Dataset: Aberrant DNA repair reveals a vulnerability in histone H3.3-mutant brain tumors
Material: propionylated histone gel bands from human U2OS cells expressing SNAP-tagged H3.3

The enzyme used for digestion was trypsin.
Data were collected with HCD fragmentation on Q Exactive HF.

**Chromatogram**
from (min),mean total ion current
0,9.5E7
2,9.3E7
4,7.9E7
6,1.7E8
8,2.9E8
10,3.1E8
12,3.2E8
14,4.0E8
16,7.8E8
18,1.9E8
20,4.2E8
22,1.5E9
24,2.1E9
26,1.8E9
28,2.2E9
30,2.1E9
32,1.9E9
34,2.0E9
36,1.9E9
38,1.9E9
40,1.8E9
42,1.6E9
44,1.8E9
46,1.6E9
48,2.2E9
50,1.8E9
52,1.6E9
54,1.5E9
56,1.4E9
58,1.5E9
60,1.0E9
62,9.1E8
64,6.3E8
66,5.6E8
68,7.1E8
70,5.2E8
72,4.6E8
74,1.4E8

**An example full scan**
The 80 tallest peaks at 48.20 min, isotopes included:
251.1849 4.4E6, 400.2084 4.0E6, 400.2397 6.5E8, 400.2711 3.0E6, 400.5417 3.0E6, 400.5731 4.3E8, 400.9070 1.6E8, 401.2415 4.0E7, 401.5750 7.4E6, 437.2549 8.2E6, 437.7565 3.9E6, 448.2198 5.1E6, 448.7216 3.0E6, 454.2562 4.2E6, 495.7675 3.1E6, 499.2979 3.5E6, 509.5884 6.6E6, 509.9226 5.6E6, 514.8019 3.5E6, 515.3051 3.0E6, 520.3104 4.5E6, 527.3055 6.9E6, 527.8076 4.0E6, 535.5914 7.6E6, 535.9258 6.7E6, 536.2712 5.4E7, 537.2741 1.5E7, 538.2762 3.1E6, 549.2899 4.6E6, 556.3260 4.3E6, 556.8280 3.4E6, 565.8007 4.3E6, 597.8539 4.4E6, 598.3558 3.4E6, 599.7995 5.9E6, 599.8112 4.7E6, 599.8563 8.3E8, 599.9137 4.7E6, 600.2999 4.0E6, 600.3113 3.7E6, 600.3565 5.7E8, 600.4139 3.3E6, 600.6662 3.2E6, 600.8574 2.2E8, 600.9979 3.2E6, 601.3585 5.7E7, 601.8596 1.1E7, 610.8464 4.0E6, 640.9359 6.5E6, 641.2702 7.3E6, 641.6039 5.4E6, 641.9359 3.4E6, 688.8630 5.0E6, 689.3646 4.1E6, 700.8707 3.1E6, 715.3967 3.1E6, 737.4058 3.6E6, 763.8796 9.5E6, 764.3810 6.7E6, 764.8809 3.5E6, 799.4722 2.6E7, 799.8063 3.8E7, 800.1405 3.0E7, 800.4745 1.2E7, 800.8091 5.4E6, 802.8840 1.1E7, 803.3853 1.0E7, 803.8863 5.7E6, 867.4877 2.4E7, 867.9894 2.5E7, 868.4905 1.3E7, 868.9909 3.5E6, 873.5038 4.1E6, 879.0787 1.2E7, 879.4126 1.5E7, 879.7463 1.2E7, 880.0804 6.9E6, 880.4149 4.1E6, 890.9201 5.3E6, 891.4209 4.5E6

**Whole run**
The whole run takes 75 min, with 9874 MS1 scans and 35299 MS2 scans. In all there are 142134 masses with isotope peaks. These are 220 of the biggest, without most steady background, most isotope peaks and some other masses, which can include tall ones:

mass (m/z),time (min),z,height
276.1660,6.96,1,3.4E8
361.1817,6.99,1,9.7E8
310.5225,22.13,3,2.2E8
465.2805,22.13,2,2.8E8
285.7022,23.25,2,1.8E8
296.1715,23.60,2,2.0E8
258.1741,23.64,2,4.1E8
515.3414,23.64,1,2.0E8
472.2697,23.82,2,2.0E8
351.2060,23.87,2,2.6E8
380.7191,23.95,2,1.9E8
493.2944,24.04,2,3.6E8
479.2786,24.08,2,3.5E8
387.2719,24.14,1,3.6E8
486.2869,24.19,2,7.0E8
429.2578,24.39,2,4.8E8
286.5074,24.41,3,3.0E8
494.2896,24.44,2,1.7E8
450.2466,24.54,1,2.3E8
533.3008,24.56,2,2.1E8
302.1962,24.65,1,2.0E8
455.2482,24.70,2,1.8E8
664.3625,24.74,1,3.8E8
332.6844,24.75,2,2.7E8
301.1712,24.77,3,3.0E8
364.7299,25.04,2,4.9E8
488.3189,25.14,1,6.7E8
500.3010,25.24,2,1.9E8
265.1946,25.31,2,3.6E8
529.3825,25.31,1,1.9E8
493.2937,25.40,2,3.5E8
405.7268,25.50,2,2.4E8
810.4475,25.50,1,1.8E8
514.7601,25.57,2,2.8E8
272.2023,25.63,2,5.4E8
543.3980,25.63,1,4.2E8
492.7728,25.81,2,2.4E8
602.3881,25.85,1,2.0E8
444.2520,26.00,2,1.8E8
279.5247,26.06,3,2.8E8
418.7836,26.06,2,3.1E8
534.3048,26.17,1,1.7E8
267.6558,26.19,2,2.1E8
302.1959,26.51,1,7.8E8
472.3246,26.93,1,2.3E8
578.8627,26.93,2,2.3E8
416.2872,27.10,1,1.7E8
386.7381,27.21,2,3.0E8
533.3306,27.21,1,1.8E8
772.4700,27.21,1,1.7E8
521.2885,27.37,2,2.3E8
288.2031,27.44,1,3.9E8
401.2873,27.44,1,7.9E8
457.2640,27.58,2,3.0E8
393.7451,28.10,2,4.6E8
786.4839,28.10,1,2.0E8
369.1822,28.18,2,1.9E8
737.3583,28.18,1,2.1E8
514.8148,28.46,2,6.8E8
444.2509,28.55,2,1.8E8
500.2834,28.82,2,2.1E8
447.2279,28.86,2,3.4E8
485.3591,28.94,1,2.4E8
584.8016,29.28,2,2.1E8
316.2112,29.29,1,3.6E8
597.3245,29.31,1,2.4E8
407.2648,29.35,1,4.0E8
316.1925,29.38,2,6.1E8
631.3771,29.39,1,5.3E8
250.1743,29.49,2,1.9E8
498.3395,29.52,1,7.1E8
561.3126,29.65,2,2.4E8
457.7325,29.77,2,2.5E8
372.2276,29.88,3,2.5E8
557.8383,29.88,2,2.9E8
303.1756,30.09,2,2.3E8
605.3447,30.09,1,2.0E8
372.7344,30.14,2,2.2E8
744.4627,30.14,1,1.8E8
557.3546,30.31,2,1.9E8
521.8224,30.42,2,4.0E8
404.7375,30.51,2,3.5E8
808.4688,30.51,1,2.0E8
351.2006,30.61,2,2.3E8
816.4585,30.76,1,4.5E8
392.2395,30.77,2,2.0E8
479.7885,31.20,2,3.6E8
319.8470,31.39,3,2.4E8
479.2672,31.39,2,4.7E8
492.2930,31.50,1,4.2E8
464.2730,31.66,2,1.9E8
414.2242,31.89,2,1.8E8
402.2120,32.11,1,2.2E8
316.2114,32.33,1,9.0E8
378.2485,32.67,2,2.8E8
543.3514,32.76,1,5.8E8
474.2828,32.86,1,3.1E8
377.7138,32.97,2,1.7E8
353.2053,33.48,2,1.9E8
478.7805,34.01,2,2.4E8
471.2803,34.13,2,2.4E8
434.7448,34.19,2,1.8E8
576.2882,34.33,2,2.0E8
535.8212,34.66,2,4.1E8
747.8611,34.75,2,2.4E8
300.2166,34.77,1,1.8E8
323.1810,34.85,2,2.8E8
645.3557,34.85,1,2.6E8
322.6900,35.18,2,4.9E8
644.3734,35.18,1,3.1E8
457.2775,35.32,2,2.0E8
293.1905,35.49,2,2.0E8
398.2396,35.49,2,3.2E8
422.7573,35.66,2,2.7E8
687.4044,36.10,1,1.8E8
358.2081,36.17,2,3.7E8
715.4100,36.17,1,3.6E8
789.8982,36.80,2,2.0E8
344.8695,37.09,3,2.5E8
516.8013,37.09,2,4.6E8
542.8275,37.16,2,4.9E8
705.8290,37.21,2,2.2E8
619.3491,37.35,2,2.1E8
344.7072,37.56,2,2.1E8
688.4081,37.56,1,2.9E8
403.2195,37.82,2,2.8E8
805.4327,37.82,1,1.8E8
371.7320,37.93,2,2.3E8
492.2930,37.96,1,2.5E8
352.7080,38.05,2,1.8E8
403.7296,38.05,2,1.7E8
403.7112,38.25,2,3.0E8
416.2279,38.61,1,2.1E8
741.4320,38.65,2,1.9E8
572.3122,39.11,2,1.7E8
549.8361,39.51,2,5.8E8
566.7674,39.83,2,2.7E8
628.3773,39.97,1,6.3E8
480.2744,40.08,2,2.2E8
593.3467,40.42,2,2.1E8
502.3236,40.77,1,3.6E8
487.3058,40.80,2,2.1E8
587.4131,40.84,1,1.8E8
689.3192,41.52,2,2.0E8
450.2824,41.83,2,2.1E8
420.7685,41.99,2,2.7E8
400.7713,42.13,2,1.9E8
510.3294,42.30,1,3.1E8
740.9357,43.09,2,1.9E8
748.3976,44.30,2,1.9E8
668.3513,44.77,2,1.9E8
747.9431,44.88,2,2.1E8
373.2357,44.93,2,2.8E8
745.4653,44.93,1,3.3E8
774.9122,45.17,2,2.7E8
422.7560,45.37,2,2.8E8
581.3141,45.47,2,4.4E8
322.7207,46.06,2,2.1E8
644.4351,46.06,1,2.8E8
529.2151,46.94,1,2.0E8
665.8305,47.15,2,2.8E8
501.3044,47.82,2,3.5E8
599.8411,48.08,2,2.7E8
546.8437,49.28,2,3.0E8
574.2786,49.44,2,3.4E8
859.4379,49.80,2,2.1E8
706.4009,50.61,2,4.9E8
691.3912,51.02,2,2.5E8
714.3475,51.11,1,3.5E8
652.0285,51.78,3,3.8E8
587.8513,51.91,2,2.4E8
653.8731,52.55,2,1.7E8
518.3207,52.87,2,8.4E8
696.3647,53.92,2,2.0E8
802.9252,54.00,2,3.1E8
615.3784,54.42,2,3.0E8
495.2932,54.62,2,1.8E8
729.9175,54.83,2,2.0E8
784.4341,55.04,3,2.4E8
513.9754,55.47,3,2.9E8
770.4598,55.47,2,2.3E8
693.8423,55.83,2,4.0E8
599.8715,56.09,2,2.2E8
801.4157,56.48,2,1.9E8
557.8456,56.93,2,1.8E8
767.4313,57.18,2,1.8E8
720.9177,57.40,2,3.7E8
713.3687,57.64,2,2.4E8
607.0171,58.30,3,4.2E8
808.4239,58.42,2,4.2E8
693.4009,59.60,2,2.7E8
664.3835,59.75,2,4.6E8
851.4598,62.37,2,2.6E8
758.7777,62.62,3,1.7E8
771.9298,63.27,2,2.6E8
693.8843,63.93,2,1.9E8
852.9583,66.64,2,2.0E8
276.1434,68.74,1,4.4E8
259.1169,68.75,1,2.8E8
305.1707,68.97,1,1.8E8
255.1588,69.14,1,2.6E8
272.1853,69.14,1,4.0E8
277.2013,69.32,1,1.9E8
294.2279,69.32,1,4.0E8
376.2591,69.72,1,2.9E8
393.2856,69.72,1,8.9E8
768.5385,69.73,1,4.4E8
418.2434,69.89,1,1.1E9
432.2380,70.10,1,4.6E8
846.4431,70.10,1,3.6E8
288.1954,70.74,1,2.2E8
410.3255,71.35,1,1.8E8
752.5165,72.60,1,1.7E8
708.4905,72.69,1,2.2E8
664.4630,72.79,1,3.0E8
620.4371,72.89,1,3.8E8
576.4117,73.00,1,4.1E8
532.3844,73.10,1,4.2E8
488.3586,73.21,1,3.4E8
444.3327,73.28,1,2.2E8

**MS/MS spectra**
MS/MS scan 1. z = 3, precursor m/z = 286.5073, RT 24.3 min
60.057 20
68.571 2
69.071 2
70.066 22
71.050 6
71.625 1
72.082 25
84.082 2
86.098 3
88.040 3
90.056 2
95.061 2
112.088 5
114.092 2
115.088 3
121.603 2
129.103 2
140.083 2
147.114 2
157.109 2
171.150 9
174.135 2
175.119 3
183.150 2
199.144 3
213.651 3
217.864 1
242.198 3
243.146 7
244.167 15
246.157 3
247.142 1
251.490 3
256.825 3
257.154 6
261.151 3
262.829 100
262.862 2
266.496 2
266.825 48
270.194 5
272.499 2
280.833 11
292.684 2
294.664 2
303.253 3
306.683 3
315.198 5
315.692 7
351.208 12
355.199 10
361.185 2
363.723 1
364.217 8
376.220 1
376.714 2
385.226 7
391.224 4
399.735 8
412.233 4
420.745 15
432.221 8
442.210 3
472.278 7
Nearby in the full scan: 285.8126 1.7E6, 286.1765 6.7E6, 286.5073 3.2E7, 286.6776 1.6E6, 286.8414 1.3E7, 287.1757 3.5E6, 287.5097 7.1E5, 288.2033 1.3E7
Fragment assignments:
175.119: y1+ +R
246.157: y2+ +A
432.221: y4+ +GE
294.664: y5++ +R
351.208: y6++ +L
270.194: b2+ +RL
213.651: b3++ +R
306.683: b5++ +GE
157.109: y1-H2O+
242.198: a2+
280.833: precursor-NH3+++
86.098: imm L/I
112.088: imm R-NH3
Top candidate: RLRGEAR
ID confidence: 90%

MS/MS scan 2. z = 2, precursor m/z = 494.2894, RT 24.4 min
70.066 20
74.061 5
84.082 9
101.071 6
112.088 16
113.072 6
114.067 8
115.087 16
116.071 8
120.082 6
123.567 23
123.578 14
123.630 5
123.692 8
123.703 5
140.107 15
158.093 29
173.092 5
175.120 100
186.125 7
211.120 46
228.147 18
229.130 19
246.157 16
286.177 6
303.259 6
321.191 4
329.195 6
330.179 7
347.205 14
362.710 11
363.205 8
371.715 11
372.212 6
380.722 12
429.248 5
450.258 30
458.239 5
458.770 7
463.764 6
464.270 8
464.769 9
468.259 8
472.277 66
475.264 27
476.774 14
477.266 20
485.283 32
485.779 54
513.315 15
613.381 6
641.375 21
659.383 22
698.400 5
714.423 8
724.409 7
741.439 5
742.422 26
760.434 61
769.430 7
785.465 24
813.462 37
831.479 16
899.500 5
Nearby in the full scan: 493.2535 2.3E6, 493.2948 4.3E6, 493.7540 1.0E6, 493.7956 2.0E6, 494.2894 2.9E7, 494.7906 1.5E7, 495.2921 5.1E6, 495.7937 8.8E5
Fragment assignments:
175.120: y1+ +R
246.157: y2+ +A
347.205: y3+ +T
475.264: y4+ +Q
659.383: y5+ +K[Propionyl]
760.434: y6+ +T
380.722: y6++
458.770: y7++ +R
228.147: b2+ +AR
329.195: b3+ +T
513.315: b4+ +K[Propionyl]
641.375: b5+ +Q
321.191: b5++
742.422: b6+ +T
371.715: b6++
813.462: b7+ +A
158.093: y1-NH3+
229.130: y2-NH3+
330.179: y3-NH3+
458.239: y4-NH3+
450.258: y7-NH3++
211.120: b2-NH3+
724.409: b6-H2O+
362.710: b6-H2O++
363.205: b6-NH3++
613.381: a5+
714.423: a6+
785.465: a7+
485.283: precursor-H2O++
485.779: precursor-NH3++
173.092: int. TA
286.177: int. TK[Propionyl]
74.061: imm T
101.071: imm Q
112.088: imm R-NH3
Top candidate: ARTK[Propionyl]QTAR
ID confidence: 90%

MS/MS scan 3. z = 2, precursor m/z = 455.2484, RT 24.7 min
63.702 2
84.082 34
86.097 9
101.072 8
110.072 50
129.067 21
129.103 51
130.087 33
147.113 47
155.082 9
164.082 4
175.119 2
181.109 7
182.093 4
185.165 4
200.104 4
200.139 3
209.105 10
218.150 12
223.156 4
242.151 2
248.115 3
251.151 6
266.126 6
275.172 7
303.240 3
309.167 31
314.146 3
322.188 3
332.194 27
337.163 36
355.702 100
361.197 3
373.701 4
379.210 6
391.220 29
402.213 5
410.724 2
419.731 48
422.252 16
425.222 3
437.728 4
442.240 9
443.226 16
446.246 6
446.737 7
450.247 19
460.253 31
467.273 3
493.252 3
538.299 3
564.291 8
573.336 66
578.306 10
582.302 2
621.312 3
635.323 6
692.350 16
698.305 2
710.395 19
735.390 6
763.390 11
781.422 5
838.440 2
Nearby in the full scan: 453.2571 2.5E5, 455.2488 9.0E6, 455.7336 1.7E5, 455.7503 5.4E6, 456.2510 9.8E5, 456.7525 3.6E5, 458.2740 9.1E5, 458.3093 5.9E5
Fragment assignments:
147.113: y1+ +K
218.150: y2+ +A
275.172: y3+ +G
332.194: y4+ +G
460.253: y5+ +Q
573.336: y6+ +L
710.395: y7+ +H
355.702: y7++
391.220: y8++ +A
419.731: y9++ +G
129.067: b2+ +AG
200.104: b3+ +A
337.163: b4+ +H
450.247: b5+ +L
578.306: b6+ +Q
635.323: b7+ +G
692.350: b8+ +G
763.390: b9+ +A
129.103: y1-H2O+
130.087: y1-NH3+
200.139: y2-H2O+
443.226: y5-NH3+
182.093: b3-H2O+
101.072: a2+
309.167: a4+
422.252: a5+
735.390: a9+
446.246: precursor-H2O++
446.737: precursor-NH3++
181.109: int. AH-CO
209.105: int. AH
223.156: int. HL-CO
242.151: int. LQ
251.151: int. HL
266.126: int. GAH
314.146: int. QGGA
322.188: int. AHL
379.210: int. HLQ
84.082: imm K-NH3
86.097: imm L/I
110.072: imm H
Top candidate: AGAHLQGGAK
ID confidence: 99%

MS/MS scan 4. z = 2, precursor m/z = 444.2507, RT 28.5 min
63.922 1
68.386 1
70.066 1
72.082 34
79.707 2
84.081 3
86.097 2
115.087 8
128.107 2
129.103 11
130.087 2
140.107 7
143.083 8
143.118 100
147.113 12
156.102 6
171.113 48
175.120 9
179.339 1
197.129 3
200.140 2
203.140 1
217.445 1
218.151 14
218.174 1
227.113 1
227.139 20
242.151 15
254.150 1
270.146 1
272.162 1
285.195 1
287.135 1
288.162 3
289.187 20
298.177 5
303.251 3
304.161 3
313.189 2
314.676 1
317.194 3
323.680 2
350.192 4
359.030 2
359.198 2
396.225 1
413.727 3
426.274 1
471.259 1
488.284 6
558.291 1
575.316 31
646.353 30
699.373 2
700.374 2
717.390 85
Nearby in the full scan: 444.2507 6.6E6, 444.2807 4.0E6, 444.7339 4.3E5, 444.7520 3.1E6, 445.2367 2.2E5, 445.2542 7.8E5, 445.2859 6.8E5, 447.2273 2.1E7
Fragment assignments:
175.120: y1+ +R
304.161: y2+ +E
488.284: y3+ +K[Propionyl]
575.316: y4+ +S
288.162: y4++
646.353: y5+ +A
323.680: y5++
717.390: y6+ +A
359.198: y6++
171.113: b2+ +AV
242.151: b3+ +A
313.189: b4+ +A
287.135: y2-NH3+
471.259: y3-NH3+
558.291: y4-NH3+
314.676: y5-H2O++
699.373: y6-H2O+
350.192: y6-H2O++
143.118: a2+
285.195: a4+
115.087: int. AA-CO
143.083: int. AA
254.150: int. SK[Propionyl]-H2O
272.162: int. SK[Propionyl]
72.082: imm V
Top candidate: AVAASK[Propionyl]ER
ID confidence: 90%

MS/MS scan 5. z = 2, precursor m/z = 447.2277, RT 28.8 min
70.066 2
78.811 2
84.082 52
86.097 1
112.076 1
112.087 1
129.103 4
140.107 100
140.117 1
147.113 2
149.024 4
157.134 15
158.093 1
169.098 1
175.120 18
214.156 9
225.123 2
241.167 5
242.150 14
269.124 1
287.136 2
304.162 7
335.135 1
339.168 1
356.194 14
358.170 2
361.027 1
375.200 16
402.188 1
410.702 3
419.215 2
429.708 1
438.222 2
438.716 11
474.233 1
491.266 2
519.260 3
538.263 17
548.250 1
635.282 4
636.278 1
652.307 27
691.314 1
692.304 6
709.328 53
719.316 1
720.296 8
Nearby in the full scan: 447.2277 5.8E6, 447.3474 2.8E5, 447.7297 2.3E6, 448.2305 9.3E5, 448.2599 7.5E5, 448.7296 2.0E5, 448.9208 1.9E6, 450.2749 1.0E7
Fragment assignments:
175.120: y1+ +R
304.162: y2+ +E
375.200: y3+ +A
538.263: y4+ +Y
652.307: y5+ +N
709.328: y6+ +G
242.150: b2+ +K[Propionyl]G
356.194: b3+ +N
519.260: b4+ +Y
158.093: y1-NH3+
287.136: y2-NH3+
358.170: y3-NH3+
635.282: y5-NH3+
691.314: y6-H2O+
692.304: y6-NH3+
225.123: b2-NH3+
339.168: b3-NH3+
157.134: a1+
214.156: a2+
491.266: a4+
438.222: precursor-H2O++
438.716: precursor-NH3++
335.135: int. GNY
112.087: imm R-NH3
Top candidate: K[Propionyl]GNYAER
ID confidence: 55%
Also possible: [Propionyl]-KGNYAER 35%

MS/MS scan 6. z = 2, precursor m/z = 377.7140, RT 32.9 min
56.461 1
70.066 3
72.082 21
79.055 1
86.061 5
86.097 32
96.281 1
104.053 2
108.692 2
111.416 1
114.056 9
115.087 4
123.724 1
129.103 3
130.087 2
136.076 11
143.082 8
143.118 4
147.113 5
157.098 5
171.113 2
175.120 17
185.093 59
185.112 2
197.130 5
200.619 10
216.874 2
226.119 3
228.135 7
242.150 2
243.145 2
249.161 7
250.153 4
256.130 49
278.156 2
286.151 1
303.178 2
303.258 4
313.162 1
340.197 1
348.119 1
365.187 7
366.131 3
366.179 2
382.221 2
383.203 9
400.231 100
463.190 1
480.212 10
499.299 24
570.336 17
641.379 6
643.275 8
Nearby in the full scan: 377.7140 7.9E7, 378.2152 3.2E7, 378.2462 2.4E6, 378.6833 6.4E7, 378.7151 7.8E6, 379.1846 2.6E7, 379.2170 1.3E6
Fragment assignments:
175.120: y1+ +R
303.178: y2+ +Q
400.231: y3+ +P
499.299: y4+ +V
250.153: y4++
570.336: y5+ +A
641.379: y6+ +A
114.056: b1+ +[Acetyl]-A
185.093: b2+ +A
256.130: b3+ +A
286.151: y2-NH3+
382.221: y3-H2O+
383.203: y3-NH3+
86.061: a1+
157.098: a2+
228.135: a3+
115.087: int. AA-CO
143.082: int. AA
143.118: int. AV-CO
171.113: int. AV
197.130: int. VP
226.119: int. PQ
242.150: int. AAV
70.066: imm P
72.082: imm V
Top candidate: [Acetyl]-AAAVPQR
ID confidence: 99%

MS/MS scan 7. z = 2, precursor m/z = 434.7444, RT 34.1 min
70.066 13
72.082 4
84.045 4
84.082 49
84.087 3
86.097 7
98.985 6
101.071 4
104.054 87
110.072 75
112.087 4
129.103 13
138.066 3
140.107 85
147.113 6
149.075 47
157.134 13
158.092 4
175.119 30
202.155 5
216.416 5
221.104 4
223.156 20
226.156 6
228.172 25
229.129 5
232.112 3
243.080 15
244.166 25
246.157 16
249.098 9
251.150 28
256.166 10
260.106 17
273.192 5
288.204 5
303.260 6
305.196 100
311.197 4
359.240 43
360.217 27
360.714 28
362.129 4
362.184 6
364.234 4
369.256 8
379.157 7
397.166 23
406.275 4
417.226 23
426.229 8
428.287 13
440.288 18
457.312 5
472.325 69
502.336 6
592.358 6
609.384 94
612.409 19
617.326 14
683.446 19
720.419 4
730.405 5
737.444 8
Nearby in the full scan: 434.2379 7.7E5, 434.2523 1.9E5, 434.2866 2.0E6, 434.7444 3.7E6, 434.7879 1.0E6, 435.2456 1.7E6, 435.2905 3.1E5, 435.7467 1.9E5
Fragment assignments:
175.119: y1+ +R
246.157: y2+ +A
359.240: y3+ +I
472.325: y4+ +L
609.384: y5+ +H
305.196: y5++
737.444: y6+ +Q
260.106: b2+ +MQ
397.166: b3+ +H
158.092: y1-NH3+
229.129: y2-NH3+
592.358: y5-NH3+
720.419: y6-NH3+
360.714: y6-NH3++
243.080: b2-NH3+
379.157: b3-H2O+
232.112: a2+
426.229: precursor-NH3++
223.156: int. HL-CO
251.150: int. HL
364.234: int. HLI
84.045: imm Q-NH3
86.097: imm L/I
101.071: imm Q
104.054: imm M
110.072: imm H
112.087: imm R-NH3
Top candidate: MQHLIAR
ID confidence: 99%

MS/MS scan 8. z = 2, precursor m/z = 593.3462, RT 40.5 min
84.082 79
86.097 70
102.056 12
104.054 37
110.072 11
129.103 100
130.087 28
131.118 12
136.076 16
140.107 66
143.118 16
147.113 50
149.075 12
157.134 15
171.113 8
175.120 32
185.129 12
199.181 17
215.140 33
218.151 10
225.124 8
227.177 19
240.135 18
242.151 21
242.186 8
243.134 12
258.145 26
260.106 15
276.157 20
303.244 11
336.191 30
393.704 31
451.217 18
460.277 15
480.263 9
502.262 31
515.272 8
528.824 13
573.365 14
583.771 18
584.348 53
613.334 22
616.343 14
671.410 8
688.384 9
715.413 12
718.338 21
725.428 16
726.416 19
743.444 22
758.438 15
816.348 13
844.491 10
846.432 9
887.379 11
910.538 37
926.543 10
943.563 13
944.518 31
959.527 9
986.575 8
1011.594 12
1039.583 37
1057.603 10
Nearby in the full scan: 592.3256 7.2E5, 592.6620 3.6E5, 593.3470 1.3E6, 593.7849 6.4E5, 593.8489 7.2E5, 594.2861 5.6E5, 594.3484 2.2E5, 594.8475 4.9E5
Fragment assignments:
147.113: y1+ +K
276.157: y2+ +E
460.277: y3+ +K[Propionyl]
573.365: y4+ +I
688.384: y5+ +D
844.491: y6+ +R
943.563: y7+ +V
528.824: y8++ +I
243.134: b2+ +EI
613.334: b5+ +VRD
726.416: b6+ +I
910.538: b7+ +K[Propionyl]
1039.583: b8+ +E
129.103: y1-H2O+
130.087: y1-NH3+
258.145: y2-H2O+
926.543: y7-NH3+
225.124: b2-H2O+
102.056: a1+
215.140: a2+
584.348: precursor-H2O++
84.082: imm K-NH3
86.097: imm L/I
Top candidate: EIVRDIK[Propionyl]EK
ID confidence: 90%

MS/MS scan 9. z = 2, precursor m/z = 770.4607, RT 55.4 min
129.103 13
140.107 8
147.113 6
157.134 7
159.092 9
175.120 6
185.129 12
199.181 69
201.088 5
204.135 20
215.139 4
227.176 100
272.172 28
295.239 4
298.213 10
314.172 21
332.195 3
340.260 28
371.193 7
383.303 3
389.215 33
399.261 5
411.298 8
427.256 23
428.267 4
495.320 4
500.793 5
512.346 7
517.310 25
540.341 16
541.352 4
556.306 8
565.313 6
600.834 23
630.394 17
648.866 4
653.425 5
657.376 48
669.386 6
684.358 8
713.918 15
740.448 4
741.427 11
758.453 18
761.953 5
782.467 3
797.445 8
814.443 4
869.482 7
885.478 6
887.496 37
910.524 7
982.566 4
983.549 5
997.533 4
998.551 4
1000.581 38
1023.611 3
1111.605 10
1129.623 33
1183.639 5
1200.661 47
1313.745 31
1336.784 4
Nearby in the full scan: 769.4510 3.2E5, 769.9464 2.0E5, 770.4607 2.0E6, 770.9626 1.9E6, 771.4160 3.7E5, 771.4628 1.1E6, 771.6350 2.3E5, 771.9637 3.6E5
Fragment assignments:
147.113: y1+ +K
204.135: y2+ +G
332.195: y3+ +Q
389.215: y4+ +G
517.310: y5+ +K
630.394: y6+ +L
758.453: y7+ +Q
887.496: y8+ +E
1000.581: y9+ +L
500.793: y9++
1129.623: y10+ +E
565.313: y10++
1200.661: y11+ +A
600.834: y11++
1313.745: y12+ +L
657.376: y12++
713.918: y13++ +L
227.176: b2+ +IL
340.260: b3+ +L
411.298: b4+ +A
540.341: b5+ +E
653.425: b6+ +L
782.467: b7+ +E
910.524: b8+ +Q
1023.611: b9+ +L
1336.784: b12+ +KGQ
129.103: y1-H2O+
741.427: y7-NH3+
869.482: y8-H2O+
982.566: y9-H2O+
983.549: y9-NH3+
1111.605: y10-H2O+
556.306: y10-H2O++
1183.639: y11-NH3+
648.866: y12-NH3++
199.181: a2+
383.303: a4+
512.346: a5+
761.953: precursor-NH3++
157.134: int. LA-CO
185.129: int. LA
201.088: int. AE
298.213: int. LLA
314.172: int. LAE
371.193: int. LEQ
427.256: int. LLAE
Top candidate: ILLAELEQLKGQGK
ID confidence: 99%

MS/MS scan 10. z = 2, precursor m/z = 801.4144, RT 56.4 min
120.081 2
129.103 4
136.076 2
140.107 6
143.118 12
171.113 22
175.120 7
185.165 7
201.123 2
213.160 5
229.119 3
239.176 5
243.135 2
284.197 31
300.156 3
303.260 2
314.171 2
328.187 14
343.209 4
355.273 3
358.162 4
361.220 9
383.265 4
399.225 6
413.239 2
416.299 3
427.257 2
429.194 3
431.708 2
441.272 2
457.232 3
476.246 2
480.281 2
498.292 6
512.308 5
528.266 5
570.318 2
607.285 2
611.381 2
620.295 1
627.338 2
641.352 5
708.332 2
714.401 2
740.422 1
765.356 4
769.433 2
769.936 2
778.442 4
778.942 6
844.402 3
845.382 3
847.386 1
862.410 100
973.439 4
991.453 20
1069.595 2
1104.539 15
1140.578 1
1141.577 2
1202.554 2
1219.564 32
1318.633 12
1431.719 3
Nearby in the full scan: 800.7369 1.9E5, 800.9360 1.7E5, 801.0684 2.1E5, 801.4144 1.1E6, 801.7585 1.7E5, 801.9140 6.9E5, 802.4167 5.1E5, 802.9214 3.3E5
Fragment assignments:
175.120: y1+ +R
361.220: y3+ +SV
476.246: y4+ +D
607.285: y5+ +M
708.332: y6+ +T
765.356: y7+ +G
862.410: y8+ +P
431.708: y8++
991.453: y9+ +E
1104.539: y10+ +L
1219.564: y11+ +D
1318.633: y12+ +V
1431.719: y13+ +L
171.113: b2+ +AV
284.197: b3+ +L
383.265: b4+ +V
498.292: b5+ +D
611.381: b6+ +L
740.422: b7+ +E
343.209: y3-H2O+
844.402: y8-H2O+
845.382: y8-NH3+
973.439: y9-H2O+
480.281: b5-H2O+
143.118: a2+
355.273: a4+
185.165: int. VL-CO
201.123: int. DL-CO
213.160: int. VL
229.119: int. DL
243.135: int. LE
328.187: int. LVD
358.162: int. DLE
427.257: int. VLVD
441.272: int. LVDL
457.232: int. VDLE
Top candidate: AVLVDLEPGTMDSVR
ID confidence: 99%

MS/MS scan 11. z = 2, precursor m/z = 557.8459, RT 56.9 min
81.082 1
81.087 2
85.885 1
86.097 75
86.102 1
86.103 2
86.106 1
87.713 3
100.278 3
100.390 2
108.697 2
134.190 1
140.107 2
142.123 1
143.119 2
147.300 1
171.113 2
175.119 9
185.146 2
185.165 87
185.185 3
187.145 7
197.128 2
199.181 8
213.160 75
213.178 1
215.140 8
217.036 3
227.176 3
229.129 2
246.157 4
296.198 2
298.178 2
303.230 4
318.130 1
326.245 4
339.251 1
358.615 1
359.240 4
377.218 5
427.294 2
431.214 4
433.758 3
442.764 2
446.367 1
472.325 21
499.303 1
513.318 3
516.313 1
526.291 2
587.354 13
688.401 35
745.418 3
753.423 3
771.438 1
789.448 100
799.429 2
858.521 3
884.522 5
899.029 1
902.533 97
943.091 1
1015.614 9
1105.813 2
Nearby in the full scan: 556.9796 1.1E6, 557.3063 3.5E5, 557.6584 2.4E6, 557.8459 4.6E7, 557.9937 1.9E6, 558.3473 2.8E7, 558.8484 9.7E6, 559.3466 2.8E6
Fragment assignments:
175.119: y1+ +R
246.157: y2+ +A
359.240: y3+ +L
472.325: y4+ +L
587.354: y5+ +D
688.401: y6+ +T
789.448: y7+ +T
902.533: y8+ +I
1015.614: y9+ +L
213.160: b2+ +VL
326.245: b3+ +I
427.294: b4+ +T
229.129: y2-NH3+
771.438: y7-H2O+
884.522: y8-H2O+
442.764: y8-H2O++
499.303: y9-H2O++
185.165: a2+
187.145: int. IT-CO
197.128: int. IT-H2O
199.181: int. LI-CO
215.140: int. IT
227.176: int. LI
318.130: int. TTD
431.214: int. ITTD
86.097: imm L/I
Top candidate: VLITTDLLAR
ID confidence: 99%

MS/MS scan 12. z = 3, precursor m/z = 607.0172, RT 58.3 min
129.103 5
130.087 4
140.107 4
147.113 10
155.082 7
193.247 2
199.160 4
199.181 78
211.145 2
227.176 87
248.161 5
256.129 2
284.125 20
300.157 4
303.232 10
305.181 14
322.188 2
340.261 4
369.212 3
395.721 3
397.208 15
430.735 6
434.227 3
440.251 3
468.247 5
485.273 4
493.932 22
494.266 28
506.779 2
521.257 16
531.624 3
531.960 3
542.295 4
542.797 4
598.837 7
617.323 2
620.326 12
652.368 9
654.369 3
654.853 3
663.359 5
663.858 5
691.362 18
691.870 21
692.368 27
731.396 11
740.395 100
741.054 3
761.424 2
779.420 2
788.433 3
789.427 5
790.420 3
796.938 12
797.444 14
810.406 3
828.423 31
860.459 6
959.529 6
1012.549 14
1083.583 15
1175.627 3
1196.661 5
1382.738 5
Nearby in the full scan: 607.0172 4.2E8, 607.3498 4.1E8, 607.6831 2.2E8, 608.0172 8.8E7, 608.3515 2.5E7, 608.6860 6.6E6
Fragment assignments:
147.113: y1+ +K
248.161: y2+ +T
305.181: y3+ +G
434.227: y4+ +E
521.257: y5+ +S
620.326: y6+ +V
691.362: y7+ +A
828.423: y8+ +H
1012.549: y9+ +K[Propionyl]
506.779: y9++
1083.583: y10+ +A
542.295: y10++
1196.661: y11+ +L
598.837: y11++
663.359: y12++ +E
1382.738: y13+ +G
691.870: y13++
740.395: y14++ +P
493.932: y14+++
796.938: y15++ +L
531.624: y15+++
227.176: b2+ +LL
340.261: b3+ +L
129.103: y1-H2O+
130.087: y1-NH3+
810.406: y8-H2O+
731.396: y14-H2O++
199.181: a2+
155.082: int. PG
211.145: int. LP
284.125: int. PGE
300.157: int. GEL
322.188: int. K[Propionyl]H
397.208: int. LPGE
468.247: int. PGELA
652.368: int. PGELAK[Propionyl]
494.266: y14+++ iso1
531.960: y15+++ iso1
542.797: y10++ iso1
663.858: y12++ iso1
692.368: y13++ iso1
797.444: y15++ iso1
Top candidate: LLLPGELAK[Propionyl]HAVSEGTK
ID confidence: 90%

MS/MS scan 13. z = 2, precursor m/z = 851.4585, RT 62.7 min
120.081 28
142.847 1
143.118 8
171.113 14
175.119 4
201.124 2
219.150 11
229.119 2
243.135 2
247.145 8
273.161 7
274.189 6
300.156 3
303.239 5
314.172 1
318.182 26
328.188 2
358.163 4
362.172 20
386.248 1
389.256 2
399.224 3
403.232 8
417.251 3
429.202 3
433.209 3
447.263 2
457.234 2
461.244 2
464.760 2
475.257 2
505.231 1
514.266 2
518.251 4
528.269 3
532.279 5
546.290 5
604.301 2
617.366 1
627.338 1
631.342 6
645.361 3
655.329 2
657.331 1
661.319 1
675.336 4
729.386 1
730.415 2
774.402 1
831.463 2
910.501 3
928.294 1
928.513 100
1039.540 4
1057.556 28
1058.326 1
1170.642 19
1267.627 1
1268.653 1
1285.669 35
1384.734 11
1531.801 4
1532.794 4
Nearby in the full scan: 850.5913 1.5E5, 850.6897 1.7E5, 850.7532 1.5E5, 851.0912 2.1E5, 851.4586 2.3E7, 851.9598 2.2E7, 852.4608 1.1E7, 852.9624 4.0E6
Fragment assignments:
175.119: y1+ +R
274.189: y2+ +V
403.232: y3+ +E
631.342: y5+ +ID
730.415: y6+ +V
831.463: y7+ +T
928.513: y8+ +P
464.760: y8++
1057.556: y9+ +E
1170.642: y10+ +L
1285.669: y11+ +D
1384.734: y12+ +V
1531.801: y13+ +F
171.113: b2+ +AV
318.182: b3+ +F
417.251: b4+ +V
532.279: b5+ +D
645.361: b6+ +L
774.402: b7+ +E
910.501: y8-H2O+
1039.540: y9-H2O+
1268.653: y11-NH3+
514.266: b5-H2O+
143.118: a2+
389.256: a4+
617.366: a6+
201.124: int. TV
219.150: int. VF-CO
229.119: int. DL
243.135: int. LE
247.145: int. VF
328.188: int. VDL
358.163: int. DLE
362.172: int. FVD
457.234: int. VDLE
461.244: int. VFVD
475.257: int. FVDL
655.329: int. PTVIDE
120.081: imm F
1532.794: y13+ iso1
Top candidate: AVFVDLEPTVIDEVR
ID confidence: 99%

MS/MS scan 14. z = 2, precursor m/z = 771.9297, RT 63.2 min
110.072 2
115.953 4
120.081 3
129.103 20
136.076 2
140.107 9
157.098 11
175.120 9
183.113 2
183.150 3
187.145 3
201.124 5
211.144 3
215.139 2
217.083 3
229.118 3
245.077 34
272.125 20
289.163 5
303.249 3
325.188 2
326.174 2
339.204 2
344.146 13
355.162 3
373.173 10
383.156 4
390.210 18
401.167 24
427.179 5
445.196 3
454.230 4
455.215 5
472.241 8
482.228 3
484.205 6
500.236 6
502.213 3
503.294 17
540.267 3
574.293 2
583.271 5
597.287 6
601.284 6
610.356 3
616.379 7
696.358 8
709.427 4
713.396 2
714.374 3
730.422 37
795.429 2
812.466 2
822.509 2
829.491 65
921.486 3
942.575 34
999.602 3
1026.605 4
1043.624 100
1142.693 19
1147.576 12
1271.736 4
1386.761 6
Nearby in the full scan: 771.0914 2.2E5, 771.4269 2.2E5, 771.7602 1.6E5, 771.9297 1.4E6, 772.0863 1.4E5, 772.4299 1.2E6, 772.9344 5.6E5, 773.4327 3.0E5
Fragment assignments:
175.120: y1+ +R
289.163: y2+ +N
390.210: y3+ +T
503.294: y4+ +L
616.379: y5+ +I
730.422: y6+ +N
829.491: y7+ +V
942.575: y8+ +I
1043.624: y9+ +T
1142.693: y10+ +V
1271.736: y11+ +E
1386.761: y12+ +D
157.098: b2+ +GV
272.125: b3+ +D
401.167: b4+ +E
500.236: b5+ +V
601.284: b6+ +T
714.374: b7+ +I
713.396: y6-NH3+
812.466: y7-NH3+
1026.605: y9-NH3+
383.156: b4-H2O+
482.228: b5-H2O+
583.271: b6-H2O+
696.358: b7-H2O+
795.429: b8-H2O+
129.103: a2+
373.173: a4+
472.241: a5+
183.113: int. VT-H2O
187.145: int. TI-CO
201.124: int. VT
215.139: int. TI
217.083: int. DE-CO
229.118: int. EV
245.077: int. DE
344.146: int. VDE
445.196: int. DEVT
Top candidate: GVDEVTIVNILTNR
ID confidence: 99%

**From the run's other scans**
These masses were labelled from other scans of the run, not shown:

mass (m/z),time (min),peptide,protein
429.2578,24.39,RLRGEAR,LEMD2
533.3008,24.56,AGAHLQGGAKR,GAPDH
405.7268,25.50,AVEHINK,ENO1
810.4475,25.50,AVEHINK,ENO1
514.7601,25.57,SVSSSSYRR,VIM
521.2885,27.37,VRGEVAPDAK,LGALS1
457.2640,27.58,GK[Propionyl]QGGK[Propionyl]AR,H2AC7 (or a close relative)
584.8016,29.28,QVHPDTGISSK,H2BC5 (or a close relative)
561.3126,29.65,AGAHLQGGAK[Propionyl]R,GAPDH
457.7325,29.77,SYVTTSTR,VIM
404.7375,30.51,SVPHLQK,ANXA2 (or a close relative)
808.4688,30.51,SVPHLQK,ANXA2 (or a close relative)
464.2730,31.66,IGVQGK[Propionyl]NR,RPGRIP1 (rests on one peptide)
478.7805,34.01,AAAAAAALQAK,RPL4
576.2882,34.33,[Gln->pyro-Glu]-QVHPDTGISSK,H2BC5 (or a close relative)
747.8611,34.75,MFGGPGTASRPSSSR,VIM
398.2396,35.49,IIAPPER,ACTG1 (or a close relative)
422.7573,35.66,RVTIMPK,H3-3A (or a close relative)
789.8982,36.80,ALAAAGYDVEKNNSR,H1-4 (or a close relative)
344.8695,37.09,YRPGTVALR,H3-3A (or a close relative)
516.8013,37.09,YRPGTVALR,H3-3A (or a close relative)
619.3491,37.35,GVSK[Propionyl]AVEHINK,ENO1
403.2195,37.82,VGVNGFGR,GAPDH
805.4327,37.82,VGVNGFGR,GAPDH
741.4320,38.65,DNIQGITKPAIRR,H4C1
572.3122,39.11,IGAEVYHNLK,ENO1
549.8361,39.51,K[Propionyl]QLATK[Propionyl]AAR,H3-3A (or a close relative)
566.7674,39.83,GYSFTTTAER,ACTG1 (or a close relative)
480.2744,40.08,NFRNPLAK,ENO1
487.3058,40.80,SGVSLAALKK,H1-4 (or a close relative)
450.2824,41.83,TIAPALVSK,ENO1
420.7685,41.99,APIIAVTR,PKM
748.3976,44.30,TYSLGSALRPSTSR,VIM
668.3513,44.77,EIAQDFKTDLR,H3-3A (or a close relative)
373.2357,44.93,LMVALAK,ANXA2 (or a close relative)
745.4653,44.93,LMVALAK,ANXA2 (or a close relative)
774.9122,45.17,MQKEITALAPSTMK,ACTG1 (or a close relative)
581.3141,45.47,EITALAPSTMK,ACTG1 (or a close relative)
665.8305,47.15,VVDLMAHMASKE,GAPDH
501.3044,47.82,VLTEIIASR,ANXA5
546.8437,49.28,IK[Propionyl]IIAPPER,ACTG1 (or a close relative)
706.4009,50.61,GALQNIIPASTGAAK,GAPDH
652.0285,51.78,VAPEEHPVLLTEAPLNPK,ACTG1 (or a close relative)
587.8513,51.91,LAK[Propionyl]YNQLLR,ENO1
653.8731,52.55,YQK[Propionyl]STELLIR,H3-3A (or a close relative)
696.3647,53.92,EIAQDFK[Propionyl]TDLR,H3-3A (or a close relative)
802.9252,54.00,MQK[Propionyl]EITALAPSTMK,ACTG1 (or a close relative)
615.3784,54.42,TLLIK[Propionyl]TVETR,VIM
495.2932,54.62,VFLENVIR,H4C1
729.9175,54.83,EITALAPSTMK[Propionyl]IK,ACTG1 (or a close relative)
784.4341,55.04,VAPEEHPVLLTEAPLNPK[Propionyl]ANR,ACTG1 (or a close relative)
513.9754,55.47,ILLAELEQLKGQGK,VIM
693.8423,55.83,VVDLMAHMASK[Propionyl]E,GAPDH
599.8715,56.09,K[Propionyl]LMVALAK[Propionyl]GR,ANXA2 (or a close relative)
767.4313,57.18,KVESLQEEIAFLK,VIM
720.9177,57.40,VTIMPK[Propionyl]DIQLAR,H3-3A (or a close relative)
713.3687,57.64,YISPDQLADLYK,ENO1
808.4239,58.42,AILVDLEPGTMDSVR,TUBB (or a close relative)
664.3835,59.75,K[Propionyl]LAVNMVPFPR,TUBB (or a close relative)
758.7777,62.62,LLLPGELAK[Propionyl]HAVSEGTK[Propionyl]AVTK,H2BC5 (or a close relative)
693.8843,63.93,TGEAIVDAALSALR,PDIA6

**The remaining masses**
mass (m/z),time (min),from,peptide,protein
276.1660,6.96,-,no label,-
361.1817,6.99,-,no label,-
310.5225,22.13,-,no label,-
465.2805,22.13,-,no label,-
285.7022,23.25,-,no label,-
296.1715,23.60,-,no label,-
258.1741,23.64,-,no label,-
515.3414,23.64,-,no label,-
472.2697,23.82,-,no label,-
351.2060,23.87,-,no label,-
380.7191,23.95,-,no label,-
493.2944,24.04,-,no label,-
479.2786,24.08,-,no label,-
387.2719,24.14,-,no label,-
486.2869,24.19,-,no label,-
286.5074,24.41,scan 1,RLRGEAR,LEMD2
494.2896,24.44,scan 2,ARTK[Propionyl]QTAR,H3-3A (or a close relative)
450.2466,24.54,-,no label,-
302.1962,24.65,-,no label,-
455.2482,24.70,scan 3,AGAHLQGGAK,GAPDH
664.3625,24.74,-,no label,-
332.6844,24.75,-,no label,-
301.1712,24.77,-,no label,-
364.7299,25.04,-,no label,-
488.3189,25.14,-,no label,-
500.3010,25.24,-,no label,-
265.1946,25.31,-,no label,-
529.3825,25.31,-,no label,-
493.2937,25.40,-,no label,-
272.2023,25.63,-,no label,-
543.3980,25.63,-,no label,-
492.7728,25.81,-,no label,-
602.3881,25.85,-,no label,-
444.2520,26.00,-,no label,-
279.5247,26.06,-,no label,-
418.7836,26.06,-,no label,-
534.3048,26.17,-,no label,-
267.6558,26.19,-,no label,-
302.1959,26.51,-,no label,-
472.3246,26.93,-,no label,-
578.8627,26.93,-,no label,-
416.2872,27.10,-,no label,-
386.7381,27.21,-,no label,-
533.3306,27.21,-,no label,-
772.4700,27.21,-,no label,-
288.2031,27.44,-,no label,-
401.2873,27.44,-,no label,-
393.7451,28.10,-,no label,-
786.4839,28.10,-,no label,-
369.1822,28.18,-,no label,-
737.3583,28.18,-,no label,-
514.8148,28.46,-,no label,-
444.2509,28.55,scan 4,AVAASK[Propionyl]ER,H1-4 (or a close relative)
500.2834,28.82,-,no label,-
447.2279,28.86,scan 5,K[Propionyl]GNYAER (site uncertain),H2AC18 (or a close relative)
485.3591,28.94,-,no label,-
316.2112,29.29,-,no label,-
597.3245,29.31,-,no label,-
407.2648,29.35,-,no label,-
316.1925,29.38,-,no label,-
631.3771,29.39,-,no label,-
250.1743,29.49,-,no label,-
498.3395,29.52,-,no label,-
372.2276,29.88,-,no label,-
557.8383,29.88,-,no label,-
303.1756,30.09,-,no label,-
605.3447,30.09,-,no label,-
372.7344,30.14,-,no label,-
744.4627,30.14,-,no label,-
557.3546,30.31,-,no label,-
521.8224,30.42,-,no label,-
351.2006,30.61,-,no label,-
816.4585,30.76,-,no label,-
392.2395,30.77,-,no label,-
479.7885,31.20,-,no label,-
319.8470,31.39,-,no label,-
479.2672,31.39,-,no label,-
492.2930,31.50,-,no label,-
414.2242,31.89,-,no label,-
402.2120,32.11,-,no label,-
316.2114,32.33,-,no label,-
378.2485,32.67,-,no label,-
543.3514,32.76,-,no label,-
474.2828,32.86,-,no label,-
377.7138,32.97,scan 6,[Acetyl]-AAAVPQR,FKBP3
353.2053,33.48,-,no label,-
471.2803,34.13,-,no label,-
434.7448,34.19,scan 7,MQHLIAR,PKM
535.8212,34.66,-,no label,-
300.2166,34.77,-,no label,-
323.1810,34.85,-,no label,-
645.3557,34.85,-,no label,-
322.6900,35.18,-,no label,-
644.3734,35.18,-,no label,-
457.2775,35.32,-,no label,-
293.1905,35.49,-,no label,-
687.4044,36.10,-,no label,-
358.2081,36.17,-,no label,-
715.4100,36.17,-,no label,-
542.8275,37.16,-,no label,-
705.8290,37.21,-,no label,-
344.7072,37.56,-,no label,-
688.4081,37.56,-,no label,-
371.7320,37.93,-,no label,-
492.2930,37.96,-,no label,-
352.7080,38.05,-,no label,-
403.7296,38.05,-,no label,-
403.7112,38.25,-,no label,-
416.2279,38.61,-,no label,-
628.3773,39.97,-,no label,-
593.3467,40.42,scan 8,EIVRDIK[Propionyl]EK,ACTG1 (or a close relative)
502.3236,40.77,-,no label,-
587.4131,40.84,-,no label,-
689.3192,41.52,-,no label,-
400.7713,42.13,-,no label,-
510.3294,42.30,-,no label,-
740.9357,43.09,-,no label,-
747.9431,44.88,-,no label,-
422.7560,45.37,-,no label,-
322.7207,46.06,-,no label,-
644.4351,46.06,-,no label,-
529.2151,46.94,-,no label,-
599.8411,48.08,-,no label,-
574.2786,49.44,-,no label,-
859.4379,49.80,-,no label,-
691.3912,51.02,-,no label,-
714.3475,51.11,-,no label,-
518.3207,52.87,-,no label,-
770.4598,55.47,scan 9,ILLAELEQLKGQGK,VIM
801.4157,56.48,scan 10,AVLVDLEPGTMDSVR,TUBB4B (or a close relative)
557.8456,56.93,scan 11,VLITTDLLAR,EIF4A1 (or a close relative)
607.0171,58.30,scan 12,LLLPGELAK[Propionyl]HAVSEGTK,H2BC5 (or a close relative)
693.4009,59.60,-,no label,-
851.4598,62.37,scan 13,AVFVDLEPTVIDEVR,TUBA1A (or a close relative)
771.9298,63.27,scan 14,GVDEVTIVNILTNR,ANXA2
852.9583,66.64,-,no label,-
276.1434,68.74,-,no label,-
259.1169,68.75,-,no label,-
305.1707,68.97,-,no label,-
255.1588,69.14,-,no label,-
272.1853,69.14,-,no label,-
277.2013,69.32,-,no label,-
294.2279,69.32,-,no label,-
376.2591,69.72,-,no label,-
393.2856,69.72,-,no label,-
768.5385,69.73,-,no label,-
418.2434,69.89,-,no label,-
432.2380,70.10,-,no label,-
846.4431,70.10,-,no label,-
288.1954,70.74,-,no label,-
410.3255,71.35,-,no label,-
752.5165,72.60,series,"likely a PEG-type polymer or detergent, one of a series 44.026 Da apart in neutral mass",-
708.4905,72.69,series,"likely a PEG-type polymer or detergent, one of a series 44.026 Da apart in neutral mass",-
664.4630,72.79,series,"likely a PEG-type polymer or detergent, one of a series 44.026 Da apart in neutral mass",-
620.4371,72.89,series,"likely a PEG-type polymer or detergent, one of a series 44.026 Da apart in neutral mass",-
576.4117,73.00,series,"likely a PEG-type polymer or detergent, one of a series 44.026 Da apart in neutral mass",-
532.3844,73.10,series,"likely a PEG-type polymer or detergent, one of a series 44.026 Da apart in neutral mass",-
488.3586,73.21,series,"likely a PEG-type polymer or detergent, one of a series 44.026 Da apart in neutral mass",-
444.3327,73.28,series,"likely a PEG-type polymer or detergent, one of a series 44.026 Da apart in neutral mass",-

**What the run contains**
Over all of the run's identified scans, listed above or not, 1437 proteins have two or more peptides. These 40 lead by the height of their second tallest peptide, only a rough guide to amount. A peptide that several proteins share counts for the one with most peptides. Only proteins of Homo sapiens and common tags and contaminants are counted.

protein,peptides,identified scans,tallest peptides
"Actin, cytoplasmic 2 (ACTG1, P63261) (or a close relative)",42,272,8.3E8 7.4E8 4.9E8
"Histone H2B type 1-D (H2BC5, P58876)",27,94,7.4E8 4.8E8 4.7E8
"Tubulin beta chain (TUBB, P07437)",29,116,5.4E8 4.6E8 4.2E8
"Histone H3.3 (H3-3A, P84243)",24,89,5.8E8 4.6E8 3.7E8
"Glyceraldehyde-3-phosphate dehydrogenase (GAPDH, P04406)",39,187,4.9E8 4.0E8 2.8E8
"Vimentin (VIM, P08670)",71,225,3.1E8 3.0E8 2.9E8
"Histone H2A type 1-D (H2AC7, P20671) (or a close relative)",17,92,8.5E8 3.0E8 1.2E8
"Annexin A2 (ANXA2, P07355)",60,199,3.5E8 2.8E8 2.6E8
"Alpha-enolase (ENO1, P06733)",52,161,2.4E8 2.4E8 2.4E8
"Histone H1.4 (H1-4, P10412)",64,183,2.1E8 2.0E8 2.0E8
"Pyruvate kinase PKM (PKM, P14618)",57,135,2.7E8 1.8E8 1.4E8
"Histone H4 (H4C1, P62805)",23,105,1.9E8 1.8E8 1.7E8
"Elongation factor 1-alpha 1 (EEF1A1, P68104) (or a close relative)",43,125,6.1E8 1.6E8 9.7E7
"L-lactate dehydrogenase A chain (LDHA, P00338)",26,47,1.6E8 1.4E8 8.1E7
"Tubulin alpha-1A chain (TUBA1A, Q71U36) (or a close relative)",27,120,2.6E8 1.3E8 1.2E8
"Peptidyl-prolyl cis-trans isomerase A (PPIA, P62937)",17,75,3.9E8 1.2E8 9.9E7
"Tropomyosin alpha-1 chain (TPM1, P09493)",38,66,1.7E8 1.2E8 7.6E7
"Annexin A5 (ANXA5, P08758)",35,76,3.5E8 1.1E8 8.7E7
"L-lactate dehydrogenase B chain (LDHB, P07195)",19,43,1.0E8 9.7E7 7.5E7
"ATP synthase F(1) complex subunit beta, mitochondrial (ATP5F1B, P06576)",29,65,9.5E7 9.2E7 4.7E7
"Histone H1.2 (H1-2, P16403)",34,80,1.0E8 9.0E7 8.9E7
"Heterogeneous nuclear ribonucleoproteins C1/C2 (HNRNPC, P07910)",29,57,1.4E8 8.9E7 6.9E7
"Albumin (ALB, P02769, Bos taurus), a common contaminant",28,63,1.6E8 8.7E7 8.6E7
"ATP synthase F(1) complex subunit alpha, mitochondrial (ATP5F1A, P25705)",37,75,9.5E7 8.4E7 6.9E7
"Fructose-bisphosphate aldolase A (ALDOA, P04075)",28,53,1.1E8 8.2E7 7.8E7
"Heterogeneous nuclear ribonucleoprotein A1 (HNRNPA1, P09651)",23,39,1.0E8 8.1E7 6.1E7
"Protein disulfide-isomerase A6 (PDIA6, Q15084)",27,48,1.9E8 8.0E7 7.4E7
"Small ribosomal subunit protein eS6 (RPS6, P62753)",30,56,8.1E7 7.9E7 2.4E7
"Small ribosomal subunit protein eS19 (RPS19, P39019)",27,51,9.3E7 7.7E7 7.6E7
"Large ribosomal subunit protein uL4 (RPL4, P36578)",65,138,2.4E8 7.6E7 5.9E7
"Heterogeneous nuclear ribonucleoproteins A2/B1 (HNRNPA2B1, P22626)",25,62,1.1E8 7.6E7 6.9E7
"Elongation factor 1-delta (EEF1D, P29692)",27,53,7.7E7 7.3E7 6.9E7
"Bifunctional phosphoribosylaminoimidazole carboxylase/phosphoribosylaminoimidazole succinocarboxamide synthetase (PAICS, P22234)",22,40,1.5E8 7.2E7 1.4E7
"Small ribosomal subunit protein uS2 (RPSA, P08865)",11,22,9.0E7 7.1E7 5.9E7
"Nucleophosmin (NPM1, P06748)",27,66,9.2E7 6.9E7 6.5E7
"Phosphoglycerate kinase 1 (PGK1, P00558)",36,85,8.2E7 6.6E7 5.4E7
"Elongation factor 1-gamma (EEF1G, P26641)",31,62,7.0E7 6.6E7 6.1E7
"14-3-3 protein zeta/delta (YWHAZ, P63104)",13,25,1.3E8 6.3E7 4.7E7
"Large ribosomal subunit protein eL6 (RPL6, Q02878)",26,45,8.1E7 5.9E7 2.8E7
"SUMO-conjugating enzyme UBC9 (UBE2I, P63279)",4,5,7.0E7 5.9E7 5.7E6